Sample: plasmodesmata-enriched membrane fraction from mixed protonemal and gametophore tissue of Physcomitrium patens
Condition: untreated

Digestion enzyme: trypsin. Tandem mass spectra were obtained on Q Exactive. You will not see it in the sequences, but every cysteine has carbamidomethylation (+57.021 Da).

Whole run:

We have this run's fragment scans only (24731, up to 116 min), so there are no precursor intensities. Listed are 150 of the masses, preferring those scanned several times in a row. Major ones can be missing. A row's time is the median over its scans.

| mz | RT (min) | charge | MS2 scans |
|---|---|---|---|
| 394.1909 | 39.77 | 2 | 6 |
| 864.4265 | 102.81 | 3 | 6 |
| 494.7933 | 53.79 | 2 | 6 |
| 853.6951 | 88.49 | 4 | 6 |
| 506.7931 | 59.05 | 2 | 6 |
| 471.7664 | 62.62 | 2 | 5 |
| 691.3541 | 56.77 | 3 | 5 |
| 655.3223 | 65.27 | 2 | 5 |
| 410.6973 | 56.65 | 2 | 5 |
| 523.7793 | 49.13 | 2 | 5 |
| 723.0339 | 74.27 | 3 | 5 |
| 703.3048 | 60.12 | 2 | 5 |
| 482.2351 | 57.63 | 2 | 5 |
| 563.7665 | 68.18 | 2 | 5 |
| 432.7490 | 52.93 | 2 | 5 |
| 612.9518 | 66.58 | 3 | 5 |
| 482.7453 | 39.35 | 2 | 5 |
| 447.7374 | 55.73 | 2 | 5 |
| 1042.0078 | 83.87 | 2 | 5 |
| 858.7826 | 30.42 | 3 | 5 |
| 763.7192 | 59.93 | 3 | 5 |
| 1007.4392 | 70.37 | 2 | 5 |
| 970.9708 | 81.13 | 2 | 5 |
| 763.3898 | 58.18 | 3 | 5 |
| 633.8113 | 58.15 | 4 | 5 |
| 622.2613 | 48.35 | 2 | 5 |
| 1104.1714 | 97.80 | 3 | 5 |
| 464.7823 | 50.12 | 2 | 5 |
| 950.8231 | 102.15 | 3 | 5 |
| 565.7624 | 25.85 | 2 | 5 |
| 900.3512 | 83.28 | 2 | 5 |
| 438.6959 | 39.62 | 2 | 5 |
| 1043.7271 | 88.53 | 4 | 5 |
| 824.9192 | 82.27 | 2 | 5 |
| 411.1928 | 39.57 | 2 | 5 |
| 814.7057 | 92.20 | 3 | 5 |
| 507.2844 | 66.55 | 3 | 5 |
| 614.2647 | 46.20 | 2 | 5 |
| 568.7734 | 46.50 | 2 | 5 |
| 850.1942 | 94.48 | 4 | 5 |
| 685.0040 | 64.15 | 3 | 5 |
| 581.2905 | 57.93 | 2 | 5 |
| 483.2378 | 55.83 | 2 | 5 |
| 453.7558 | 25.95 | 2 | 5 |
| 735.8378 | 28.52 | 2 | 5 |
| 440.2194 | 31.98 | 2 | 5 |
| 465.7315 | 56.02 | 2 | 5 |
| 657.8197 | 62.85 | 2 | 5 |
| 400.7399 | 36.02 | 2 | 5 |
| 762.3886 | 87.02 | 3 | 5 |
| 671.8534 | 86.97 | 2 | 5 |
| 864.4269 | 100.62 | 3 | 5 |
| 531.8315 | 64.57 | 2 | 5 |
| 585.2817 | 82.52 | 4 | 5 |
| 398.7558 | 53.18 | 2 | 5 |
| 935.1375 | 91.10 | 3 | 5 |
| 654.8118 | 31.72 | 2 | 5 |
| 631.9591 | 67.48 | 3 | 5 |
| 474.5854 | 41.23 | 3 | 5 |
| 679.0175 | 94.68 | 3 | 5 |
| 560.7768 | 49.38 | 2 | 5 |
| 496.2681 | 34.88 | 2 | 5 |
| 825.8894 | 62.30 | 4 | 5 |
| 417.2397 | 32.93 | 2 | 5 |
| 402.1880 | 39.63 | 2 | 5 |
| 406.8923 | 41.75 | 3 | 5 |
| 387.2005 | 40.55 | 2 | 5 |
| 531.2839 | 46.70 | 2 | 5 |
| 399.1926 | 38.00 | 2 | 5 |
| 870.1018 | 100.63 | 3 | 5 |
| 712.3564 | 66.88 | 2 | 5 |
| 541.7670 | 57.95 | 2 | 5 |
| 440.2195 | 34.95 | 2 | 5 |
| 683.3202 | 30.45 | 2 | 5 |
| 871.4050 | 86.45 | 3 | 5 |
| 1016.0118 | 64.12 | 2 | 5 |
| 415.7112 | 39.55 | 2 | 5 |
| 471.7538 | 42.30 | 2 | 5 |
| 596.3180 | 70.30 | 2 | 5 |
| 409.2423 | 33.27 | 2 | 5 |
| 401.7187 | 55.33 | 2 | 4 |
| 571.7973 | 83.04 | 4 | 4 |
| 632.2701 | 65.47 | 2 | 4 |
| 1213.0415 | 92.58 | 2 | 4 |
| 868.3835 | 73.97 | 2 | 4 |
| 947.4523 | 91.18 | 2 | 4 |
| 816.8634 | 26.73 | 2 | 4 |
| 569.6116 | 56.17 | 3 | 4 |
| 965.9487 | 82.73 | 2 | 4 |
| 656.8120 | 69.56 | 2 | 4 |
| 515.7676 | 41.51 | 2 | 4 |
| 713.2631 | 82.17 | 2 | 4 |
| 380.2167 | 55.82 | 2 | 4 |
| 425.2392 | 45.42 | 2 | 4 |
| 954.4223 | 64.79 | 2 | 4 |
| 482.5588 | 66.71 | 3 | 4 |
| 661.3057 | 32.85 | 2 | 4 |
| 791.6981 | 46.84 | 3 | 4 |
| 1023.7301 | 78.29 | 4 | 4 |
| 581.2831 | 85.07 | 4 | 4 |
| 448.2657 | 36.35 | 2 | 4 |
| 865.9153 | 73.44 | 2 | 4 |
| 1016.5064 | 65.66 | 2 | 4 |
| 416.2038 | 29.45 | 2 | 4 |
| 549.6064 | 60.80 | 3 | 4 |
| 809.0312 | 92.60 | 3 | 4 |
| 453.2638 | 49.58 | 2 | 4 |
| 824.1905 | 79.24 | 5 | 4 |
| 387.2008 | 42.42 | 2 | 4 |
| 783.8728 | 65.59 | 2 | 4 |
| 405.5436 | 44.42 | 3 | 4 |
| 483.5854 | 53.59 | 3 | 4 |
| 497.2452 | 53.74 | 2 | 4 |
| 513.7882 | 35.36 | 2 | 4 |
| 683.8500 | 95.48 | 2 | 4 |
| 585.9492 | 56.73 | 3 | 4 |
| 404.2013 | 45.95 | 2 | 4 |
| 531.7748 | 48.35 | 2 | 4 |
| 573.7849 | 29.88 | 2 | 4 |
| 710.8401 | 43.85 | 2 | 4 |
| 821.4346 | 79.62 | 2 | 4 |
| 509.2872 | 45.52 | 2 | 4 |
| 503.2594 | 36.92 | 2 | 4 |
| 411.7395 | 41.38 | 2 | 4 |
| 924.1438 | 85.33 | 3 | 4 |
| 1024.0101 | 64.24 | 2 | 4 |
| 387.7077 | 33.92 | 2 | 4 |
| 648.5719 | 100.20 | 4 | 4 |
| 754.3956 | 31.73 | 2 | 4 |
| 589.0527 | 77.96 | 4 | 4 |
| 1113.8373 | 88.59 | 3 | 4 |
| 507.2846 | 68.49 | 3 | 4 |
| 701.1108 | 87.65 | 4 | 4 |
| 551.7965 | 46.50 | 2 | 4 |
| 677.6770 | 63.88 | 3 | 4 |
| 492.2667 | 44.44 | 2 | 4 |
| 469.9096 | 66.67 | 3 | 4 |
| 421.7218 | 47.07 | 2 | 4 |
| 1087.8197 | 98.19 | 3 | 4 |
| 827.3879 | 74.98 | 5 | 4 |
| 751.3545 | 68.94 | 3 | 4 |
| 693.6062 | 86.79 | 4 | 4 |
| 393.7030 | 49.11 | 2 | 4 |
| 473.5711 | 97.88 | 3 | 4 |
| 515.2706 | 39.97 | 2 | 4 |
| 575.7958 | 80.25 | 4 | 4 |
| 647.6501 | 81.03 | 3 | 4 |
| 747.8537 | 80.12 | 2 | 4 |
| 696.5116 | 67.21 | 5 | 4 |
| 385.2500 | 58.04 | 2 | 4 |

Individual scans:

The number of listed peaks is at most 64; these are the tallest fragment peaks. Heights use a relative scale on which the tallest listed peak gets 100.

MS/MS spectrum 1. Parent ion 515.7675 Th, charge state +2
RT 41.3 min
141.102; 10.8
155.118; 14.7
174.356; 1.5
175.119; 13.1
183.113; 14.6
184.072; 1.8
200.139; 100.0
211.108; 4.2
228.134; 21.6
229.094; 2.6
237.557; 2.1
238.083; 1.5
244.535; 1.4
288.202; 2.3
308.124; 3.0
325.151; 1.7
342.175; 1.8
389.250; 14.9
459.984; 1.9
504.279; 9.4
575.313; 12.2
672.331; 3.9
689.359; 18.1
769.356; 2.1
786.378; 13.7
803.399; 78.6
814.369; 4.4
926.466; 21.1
Fragment annotation: 175.119 (y1), 200.139 (a2), 211.108 (b2-NH3), 228.134 (b2), 229.094 (internal NN), 325.151 (b3-NH3), 342.175 (b3), 504.279 (y4), 575.313 (y5), 672.331 (y6-NH3), 689.359 (y6), 786.378 (y7-NH3), 803.399 (y7)
Top hit: LNNNALESR (prob. 0.99)

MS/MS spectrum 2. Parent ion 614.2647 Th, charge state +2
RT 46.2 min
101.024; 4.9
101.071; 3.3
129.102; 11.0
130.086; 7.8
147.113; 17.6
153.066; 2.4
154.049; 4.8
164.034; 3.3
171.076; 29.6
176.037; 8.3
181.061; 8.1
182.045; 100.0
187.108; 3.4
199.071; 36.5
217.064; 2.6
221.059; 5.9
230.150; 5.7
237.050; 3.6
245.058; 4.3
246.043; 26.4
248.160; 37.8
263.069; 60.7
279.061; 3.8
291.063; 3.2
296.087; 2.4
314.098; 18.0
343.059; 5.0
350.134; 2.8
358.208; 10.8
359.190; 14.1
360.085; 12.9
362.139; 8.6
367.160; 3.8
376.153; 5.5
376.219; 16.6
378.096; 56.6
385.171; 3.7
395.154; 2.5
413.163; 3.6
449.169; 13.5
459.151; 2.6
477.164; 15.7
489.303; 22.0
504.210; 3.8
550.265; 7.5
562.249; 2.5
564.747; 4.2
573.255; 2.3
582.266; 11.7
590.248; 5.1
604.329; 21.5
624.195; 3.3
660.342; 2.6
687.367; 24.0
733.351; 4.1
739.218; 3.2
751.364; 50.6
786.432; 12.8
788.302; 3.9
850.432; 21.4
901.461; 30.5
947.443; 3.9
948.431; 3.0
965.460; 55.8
Fragment annotation: 101.071 (immonium Q), 129.102 (y1-H2O), 130.086 (y1-NH3), 147.113 (y1), 199.071 (b2-CH4SO), 230.150 (y2-H2O), 245.058 (b2-H2O), 248.160 (y2), 263.069 (b2), 314.098 (b3-CH4SO), 358.208 (y3-H2O), 359.190 (y3-NH3), 360.085 (b3-H2O), 362.139 (internal M[Oxidation]DV), 376.153 (internal M[Oxidation]DL), 376.219 (y3), 378.096 (b3), 413.163 (b4-CH4SO), 449.169 (a4), 459.151 (b4-H2O), 477.164 (b4), 489.303 (y4), 504.210 (internal M[Oxidation]DLQ), 582.266 (prec-CH4SO++), 604.329 (y5), 624.195 (b5), 687.367 (y6-CH4SO), 733.351 (y6-H2O), 751.364 (y6), 786.432 (y7-CH4SO), 850.432 (y7), 901.461 (y8-CH4SO), 947.443 (y8-H2O), 948.431 (y8-NH3), 965.460 (y8)
Top hit: DM[Oxidation]DVM[Oxidation]DLQTK (prob. 0.99)

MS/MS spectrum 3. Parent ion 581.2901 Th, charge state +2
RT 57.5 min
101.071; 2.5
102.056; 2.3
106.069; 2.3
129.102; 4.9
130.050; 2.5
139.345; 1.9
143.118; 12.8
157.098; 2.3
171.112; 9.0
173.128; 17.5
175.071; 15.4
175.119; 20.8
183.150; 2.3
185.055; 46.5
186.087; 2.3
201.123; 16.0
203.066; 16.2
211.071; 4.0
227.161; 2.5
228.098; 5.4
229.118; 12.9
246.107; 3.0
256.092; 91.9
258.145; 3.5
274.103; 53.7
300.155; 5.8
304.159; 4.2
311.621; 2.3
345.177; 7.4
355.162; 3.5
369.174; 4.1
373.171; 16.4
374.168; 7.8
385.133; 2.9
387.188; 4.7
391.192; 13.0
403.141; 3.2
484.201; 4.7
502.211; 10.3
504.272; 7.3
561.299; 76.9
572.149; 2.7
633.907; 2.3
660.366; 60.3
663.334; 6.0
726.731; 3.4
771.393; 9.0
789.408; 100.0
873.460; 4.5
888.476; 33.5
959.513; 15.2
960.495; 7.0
Fragment annotation: 102.056 (immonium E), 129.102 (internal VG-CO), 143.118 (internal AV-CO), 157.098 (internal VG), 171.112 (internal AV), 173.128 (internal LS-CO), 175.071 (a2), 175.119 (y1), 185.055 (b2-H2O), 201.123 (internal LS), 203.066 (b2), 229.118 (internal VE), 246.107 (a3), 256.092 (b3-H2O), 258.145 (internal SAV), 274.103 (b3), 300.155 (internal AVE), 304.159 (y2), 345.177 (a4), 355.162 (b4-H2O), 373.171 (b4), 374.168 (y3-NH3), 387.188 (internal SAVE), 391.192 (y3), 484.201 (b5-H2O), 502.211 (b5), 504.272 (y4), 561.299 (y5), 660.366 (y6), 771.393 (b8), 789.408 (y7), 888.476 (y8), 959.513 (y9)
Top hit: DSAVEVGLSER (prob. 0.99)

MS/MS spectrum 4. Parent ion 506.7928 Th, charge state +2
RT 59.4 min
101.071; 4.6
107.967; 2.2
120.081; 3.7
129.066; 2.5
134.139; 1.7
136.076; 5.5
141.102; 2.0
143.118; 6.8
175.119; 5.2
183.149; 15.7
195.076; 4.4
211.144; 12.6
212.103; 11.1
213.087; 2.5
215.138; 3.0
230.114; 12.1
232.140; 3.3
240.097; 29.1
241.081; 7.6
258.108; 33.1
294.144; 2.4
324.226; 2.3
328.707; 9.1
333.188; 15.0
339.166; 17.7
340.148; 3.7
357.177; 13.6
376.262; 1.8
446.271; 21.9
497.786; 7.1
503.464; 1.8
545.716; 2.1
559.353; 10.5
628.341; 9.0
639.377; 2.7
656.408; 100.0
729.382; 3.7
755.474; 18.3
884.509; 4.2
Fragment annotation: 101.071 (a1), 175.119 (y1), 183.149 (internal PL-CO), 211.144 (internal PL), 215.138 (internal IT), 230.114 (a2), 232.140 (y2), 240.097 (b2-H2O), 241.081 (b2-NH3), 258.108 (b2), 324.226 (internal PLI), 328.707 (y6++), 333.188 (y3), 339.166 (b3-H2O), 340.148 (b3-NH3), 357.177 (b3), 446.271 (y4), 497.786 (prec-H2O++), 559.353 (y5), 639.377 (y6-NH3), 656.408 (y6), 755.474 (y7)
Top hit: QEVPLITGR (prob. 0.99)

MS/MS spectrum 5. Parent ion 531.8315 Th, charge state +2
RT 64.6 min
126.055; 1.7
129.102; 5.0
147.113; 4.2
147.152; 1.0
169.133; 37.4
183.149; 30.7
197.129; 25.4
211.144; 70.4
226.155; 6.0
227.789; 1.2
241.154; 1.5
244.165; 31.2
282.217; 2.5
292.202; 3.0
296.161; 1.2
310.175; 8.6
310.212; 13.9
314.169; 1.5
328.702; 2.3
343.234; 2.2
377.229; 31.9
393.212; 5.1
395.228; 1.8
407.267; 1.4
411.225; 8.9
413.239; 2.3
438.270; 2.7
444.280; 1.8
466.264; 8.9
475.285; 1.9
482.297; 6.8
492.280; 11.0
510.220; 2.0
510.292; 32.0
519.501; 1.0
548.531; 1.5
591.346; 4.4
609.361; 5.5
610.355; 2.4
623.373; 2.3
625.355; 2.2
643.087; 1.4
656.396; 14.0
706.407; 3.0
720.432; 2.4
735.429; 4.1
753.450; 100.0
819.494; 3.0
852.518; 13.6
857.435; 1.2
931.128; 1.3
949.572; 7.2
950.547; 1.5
Fragment annotation: 129.102 (y1-H2O), 147.113 (y1), 169.133 (internal PV-CO), 183.149 (a2), 197.129 (internal PV), 211.144 (b2), 226.155 (y2-H2O), 244.165 (y2), 282.217 (a3), 292.202 (b3-H2O), 296.161 (internal P[Oxidation]VT-H2O), 310.175 (internal VPP[Oxidation]), 310.212 (b3), 314.169 (internal P[Oxidation]VT), 328.702 (y6++), 343.234 (y3), 377.229 (y7++), 407.267 (b4), 411.225 (internal PP[Oxidation]VT), 413.239 (internal P[Oxidation]VTV), 444.280 (y4), 475.285 (y9++), 510.292 (internal PP[Oxidation]VTV), 656.396 (y6), 720.432 (b7), 753.450 (y7), 819.494 (b8), 852.518 (y8), 949.572 (y9)
Top hit: LPVPP[Oxidation]VTVPK (prob. 0.75)

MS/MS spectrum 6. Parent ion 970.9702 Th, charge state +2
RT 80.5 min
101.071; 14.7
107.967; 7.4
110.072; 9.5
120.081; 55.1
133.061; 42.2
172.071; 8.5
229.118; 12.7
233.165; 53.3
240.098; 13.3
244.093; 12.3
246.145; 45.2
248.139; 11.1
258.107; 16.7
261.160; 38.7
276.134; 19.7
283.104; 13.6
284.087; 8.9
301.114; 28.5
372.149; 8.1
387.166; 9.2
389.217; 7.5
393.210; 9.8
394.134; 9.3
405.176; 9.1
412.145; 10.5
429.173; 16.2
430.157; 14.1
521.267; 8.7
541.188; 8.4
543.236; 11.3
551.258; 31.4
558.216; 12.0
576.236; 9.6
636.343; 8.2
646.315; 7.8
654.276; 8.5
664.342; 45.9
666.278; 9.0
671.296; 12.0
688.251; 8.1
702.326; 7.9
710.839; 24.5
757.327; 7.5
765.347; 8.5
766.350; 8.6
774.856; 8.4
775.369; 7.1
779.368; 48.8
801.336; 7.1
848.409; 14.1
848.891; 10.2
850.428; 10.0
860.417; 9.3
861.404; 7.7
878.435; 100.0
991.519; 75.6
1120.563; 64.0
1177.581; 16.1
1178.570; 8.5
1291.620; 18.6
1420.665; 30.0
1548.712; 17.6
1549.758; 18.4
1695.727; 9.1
Fragment annotation: 101.071 (immonium Q), 110.072 (immonium H), 120.081 (immonium F), 133.061 (y1), 172.071 (internal GN), 229.118 (y2-NH3), 233.165 (internal FI-CO), 240.098 (internal EQ-H2O), 244.093 (internal NE), 246.145 (y2), 248.139 (internal QF-CO), 258.107 (internal EQ), 261.160 (internal FI), 276.134 (internal QF), 283.104 (internal EGN-H2O), 301.114 (internal EGN), 372.149 (internal NEQ), 387.166 (internal EQF-H2O), 389.217 (internal QFI), 393.210 (y3), 405.176 (internal EQF), 429.173 (internal GNEQ), 430.157 (internal EGNE), 521.267 (y4), 551.258 (b5), 636.343 (a6), 646.315 (b12++), 664.342 (b6), 702.326 (b13-NH3++), 710.839 (b13++), 766.350 (b14-NH3++), 774.856 (b14++), 779.368 (b7), 848.409 (b15++), 860.417 (b8-H2O), 861.404 (b8-NH3), 878.435 (b8), 991.519 (b9), 1120.563 (b10), 1177.581 (b11), 1291.620 (b12), 1420.665 (b13), 1548.712 (b14)
Top hit: LGEHNIDVLEGNEQFIN (prob. 0.99)

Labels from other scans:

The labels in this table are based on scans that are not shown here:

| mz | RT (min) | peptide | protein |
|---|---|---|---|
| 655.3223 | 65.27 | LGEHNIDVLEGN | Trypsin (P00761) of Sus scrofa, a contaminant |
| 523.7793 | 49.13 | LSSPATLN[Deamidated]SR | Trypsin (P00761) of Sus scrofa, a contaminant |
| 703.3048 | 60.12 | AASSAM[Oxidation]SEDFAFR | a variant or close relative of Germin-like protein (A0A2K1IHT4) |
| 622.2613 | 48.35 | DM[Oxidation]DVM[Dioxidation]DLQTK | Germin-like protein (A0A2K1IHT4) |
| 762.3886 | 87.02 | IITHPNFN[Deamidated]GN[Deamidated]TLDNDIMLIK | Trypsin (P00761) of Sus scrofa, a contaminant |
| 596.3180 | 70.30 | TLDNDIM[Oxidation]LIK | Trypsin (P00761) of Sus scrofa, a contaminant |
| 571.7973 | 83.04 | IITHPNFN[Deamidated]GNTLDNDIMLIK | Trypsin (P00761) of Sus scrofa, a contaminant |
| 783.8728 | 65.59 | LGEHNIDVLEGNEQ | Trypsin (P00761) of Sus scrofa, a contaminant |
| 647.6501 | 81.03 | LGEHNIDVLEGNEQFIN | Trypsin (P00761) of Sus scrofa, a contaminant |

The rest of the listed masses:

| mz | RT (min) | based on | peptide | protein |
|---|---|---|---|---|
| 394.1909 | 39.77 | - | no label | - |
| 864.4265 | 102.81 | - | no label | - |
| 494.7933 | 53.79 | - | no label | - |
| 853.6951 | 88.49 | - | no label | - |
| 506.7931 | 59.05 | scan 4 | QEVPLITGR | psbE |
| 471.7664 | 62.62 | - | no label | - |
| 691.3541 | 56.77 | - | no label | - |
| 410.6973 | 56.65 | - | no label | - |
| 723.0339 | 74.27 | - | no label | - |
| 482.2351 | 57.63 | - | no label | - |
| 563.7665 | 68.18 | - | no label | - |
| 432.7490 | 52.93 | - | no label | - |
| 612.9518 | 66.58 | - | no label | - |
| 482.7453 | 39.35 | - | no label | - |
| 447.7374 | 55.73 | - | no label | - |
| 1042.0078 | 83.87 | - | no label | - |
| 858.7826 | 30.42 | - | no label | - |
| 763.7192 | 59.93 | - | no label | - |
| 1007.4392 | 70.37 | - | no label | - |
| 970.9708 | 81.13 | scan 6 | LGEHNIDVLEGNEQFIN | Trypsin (P00761) of Sus scrofa, a contaminant |
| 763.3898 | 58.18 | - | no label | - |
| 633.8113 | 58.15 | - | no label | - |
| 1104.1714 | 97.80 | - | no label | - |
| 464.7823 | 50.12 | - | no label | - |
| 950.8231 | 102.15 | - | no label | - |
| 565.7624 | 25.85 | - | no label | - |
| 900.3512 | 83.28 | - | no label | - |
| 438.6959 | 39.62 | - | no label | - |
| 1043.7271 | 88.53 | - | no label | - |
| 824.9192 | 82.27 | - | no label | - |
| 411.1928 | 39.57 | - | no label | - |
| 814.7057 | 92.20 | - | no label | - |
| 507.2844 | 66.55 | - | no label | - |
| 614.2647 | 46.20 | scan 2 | DM[Oxidation]DVM[Oxidation]DLQTK | Germin-like protein (A0A2K1IHT4) |
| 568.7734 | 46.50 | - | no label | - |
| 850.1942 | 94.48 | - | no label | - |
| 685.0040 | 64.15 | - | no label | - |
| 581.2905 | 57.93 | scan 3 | DSAVEVGLSER | Peroxidase (A0A2K1KPP8) |
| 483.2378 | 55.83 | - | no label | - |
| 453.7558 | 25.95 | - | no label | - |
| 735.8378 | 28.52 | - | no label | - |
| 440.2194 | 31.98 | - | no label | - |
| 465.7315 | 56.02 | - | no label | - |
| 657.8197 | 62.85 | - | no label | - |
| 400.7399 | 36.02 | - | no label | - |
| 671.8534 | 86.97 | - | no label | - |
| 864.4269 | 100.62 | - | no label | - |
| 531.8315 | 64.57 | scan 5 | LPVPP[Oxidation]VTVPK (uncertain) | Bifunctional inhibitor/plant lipid transfer protein/seed storage helical domain-containing protein (A0A654ESF6), if the peptide is right |
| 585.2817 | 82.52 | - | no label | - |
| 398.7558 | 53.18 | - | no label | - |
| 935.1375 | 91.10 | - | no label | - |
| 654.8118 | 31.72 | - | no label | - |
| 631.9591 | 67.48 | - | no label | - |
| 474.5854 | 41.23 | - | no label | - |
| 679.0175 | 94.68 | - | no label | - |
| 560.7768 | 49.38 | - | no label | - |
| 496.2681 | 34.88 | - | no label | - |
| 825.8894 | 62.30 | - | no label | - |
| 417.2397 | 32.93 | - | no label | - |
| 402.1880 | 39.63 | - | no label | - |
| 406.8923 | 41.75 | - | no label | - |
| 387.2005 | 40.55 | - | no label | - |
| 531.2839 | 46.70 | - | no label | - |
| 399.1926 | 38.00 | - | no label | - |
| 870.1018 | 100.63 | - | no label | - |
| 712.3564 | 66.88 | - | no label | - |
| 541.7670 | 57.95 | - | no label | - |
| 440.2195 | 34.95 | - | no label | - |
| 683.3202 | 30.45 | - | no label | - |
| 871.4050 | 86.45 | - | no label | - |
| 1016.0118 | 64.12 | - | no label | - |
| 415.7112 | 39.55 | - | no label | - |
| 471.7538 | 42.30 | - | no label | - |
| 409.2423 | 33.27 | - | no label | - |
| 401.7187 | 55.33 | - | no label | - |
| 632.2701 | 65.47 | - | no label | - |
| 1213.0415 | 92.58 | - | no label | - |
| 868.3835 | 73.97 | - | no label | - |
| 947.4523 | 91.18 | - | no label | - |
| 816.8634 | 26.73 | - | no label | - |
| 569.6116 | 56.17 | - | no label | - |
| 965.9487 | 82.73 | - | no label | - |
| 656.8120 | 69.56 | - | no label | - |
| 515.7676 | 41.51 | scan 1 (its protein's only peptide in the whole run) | LNNNALESR | CRM domain-containing protein (A0A2K1JMB7) (rests on one peptide) |
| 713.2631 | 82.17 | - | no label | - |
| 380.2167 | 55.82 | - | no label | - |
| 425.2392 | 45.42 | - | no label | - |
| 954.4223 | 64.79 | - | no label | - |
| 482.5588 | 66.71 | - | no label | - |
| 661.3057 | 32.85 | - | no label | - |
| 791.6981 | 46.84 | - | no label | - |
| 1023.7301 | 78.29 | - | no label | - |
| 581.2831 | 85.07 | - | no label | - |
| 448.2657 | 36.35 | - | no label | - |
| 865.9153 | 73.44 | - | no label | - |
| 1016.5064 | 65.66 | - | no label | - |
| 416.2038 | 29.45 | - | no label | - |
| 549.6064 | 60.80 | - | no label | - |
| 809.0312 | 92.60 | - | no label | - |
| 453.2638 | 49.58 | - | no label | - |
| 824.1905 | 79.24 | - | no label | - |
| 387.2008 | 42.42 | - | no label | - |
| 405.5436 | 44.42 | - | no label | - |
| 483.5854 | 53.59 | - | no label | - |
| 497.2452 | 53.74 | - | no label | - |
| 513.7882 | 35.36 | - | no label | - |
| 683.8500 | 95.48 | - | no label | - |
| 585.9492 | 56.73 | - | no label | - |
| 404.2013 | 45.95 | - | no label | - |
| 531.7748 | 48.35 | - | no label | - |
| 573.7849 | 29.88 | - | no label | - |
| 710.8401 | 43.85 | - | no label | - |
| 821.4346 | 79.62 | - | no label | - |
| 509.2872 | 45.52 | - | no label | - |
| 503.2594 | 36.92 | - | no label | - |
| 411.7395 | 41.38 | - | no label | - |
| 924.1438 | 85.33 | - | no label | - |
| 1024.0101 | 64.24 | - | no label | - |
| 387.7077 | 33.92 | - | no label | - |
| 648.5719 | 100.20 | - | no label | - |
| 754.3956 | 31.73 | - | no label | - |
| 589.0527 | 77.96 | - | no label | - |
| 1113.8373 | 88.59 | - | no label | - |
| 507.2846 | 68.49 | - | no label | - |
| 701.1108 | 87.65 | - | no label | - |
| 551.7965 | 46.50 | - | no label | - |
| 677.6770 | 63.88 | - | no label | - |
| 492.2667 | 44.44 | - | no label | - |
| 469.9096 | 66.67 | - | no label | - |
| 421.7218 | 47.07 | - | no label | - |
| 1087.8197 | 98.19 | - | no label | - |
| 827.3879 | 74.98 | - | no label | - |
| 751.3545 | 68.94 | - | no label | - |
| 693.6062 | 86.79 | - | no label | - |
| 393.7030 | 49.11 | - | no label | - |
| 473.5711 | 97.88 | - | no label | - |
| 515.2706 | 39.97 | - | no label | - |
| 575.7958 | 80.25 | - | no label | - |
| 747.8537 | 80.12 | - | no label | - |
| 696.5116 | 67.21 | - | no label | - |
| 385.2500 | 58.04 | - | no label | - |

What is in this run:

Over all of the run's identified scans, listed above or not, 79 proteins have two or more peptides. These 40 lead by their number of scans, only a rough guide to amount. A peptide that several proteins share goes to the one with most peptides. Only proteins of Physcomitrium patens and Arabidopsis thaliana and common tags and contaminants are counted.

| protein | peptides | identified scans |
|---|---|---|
| Trypsin (P00761, Sus scrofa), a common contaminant | 29 | 257 |
| Germin-like protein (LOC112275621, A0A2K1IHT4) | 9 | 34 |
| Germin-like protein (LOC112277666, A0A2K1IBF5) | 13 | 25 |
| Ribulose bisphosphate carboxylase/oxygenase activase, chloroplastic (LOC112292188, A0A2K1JCZ6) | 12 | 18 |
| Uncharacterized protein (LOC112282949, A9S1E8) | 10 | 18 |
| Germin-like protein (PpGLP5, Q5KSC2) | 7 | 16 |
| Uncharacterized protein (LOC112291799, A0A2K1JIX3) | 6 | 13 |
| Peroxidase (LOC112280862, A0A2K1KNF6) | 7 | 9 |
| Ribulose bisphosphate carboxylase small subunit, chloroplastic (LOC112290816, A0A2K1JM50) | 7 | 9 |
| Peroxidase (LOC112280888, A0A2K1KPP8) | 6 | 9 |
| Keratin, type I cytoskeletal 10 (KRT10, P13645, Homo sapiens), a common contaminant | 6 | 6 |
| ATP synthase subunit beta, chloroplastic (atpB, P19366, Arabidopsis thaliana) | 5 | 6 |
| Peroxidase (LOC112277786, A9TSH7) | 5 | 6 |
| Carbonic anhydrase (LOC112278061, A0A7I4FIW7) | 3 | 6 |
| Cytochrome f (petA, Q6YXL3) | 5 | 5 |
| Photosystem II 10 kDa polypeptide, chloroplastic (LOC112278450, A9S7M9) | 4 | 5 |
| Bifunctional inhibitor/plant lipid transfer protein/seed storage helical domain-containing protein (AN1_LOCUS7698, A0A654ESF6, Arabidopsis thaliana) | 4 | 5 |
| Uncharacterized protein (LOC112288087, A0A2K1JXR7) | 3 | 5 |
| Uncharacterized protein (LOC112273540, A0A7I4BZP8) | 2 | 5 |
| Keratin, type II cytoskeletal 1 (KRT1, P04264, Homo sapiens), a common contaminant | 4 | 4 |
| Peroxidase (LOC112295827, A0A2K1IYM6) | 4 | 4 |
| Ribulose bisphosphate carboxylase large chain (rbcL, P34915) | 3 | 4 |
| Histone H4 (At1g07660, P59259, Arabidopsis thaliana) | 3 | 4 |
| 40S ribosomal protein S14 (LOC112292145, A9TNC8) (or a close relative) | 3 | 4 |
| Cytochrome b559 subunit alpha (psbE, Q6YXL9) | 2 | 4 |
| Photosystem II CP43 reaction center protein (psbC, Q6YXN9) | 3 | 3 |
| Tubulin beta-5 chain (TUBB5, P29513, Arabidopsis thaliana) (or a close relative) | 3 | 3 |
| Keratin, type I cytoskeletal 9 (KRT9, P35527, Homo sapiens), a common contaminant | 3 | 3 |
| Keratin, type II cytoskeletal 2 epidermal (KRT2, P35908, Homo sapiens), a common contaminant | 3 | 3 |
| Cell wall hydroxyproline-rich glycoprotein (LOC112279726, A0A2K1KXD6) | 3 | 3 |
| Glucose-methanol-choline oxidoreductase C-terminal domain-containing protein (LOC112284991, A9RD44) | 3 | 3 |
| GDSL-like lipase (gdslll, Q4A3V3) | 3 | 3 |
| Pectinesterase (pme1, A9TIA5) | 3 | 3 |
| (S)-2-hydroxy-acid oxidase (LOC112296042, A9SRU3) | 3 | 3 |
| Desiccation-related protein PCC13-62 (LOC112284374, A0A2K1KAQ3) | 3 | 3 |
| X8 domain-containing protein (LOC112286152, A0A2K1K5L9) | 3 | 3 |
| H15 domain-containing protein (LOC112282747, A9SF83) | 3 | 3 |
| 23 kDa subunit of oxygen evolving system of photosystem II (LOC112288622, A0A2K1JUF3) | 3 | 3 |
| Uncharacterized protein (LOC112291947, A0A2K1JH32) | 3 | 3 |
| Lipocalin/cytosolic fatty-acid binding domain-containing protein (LOC112288626, A9SJW5) | 3 | 3 |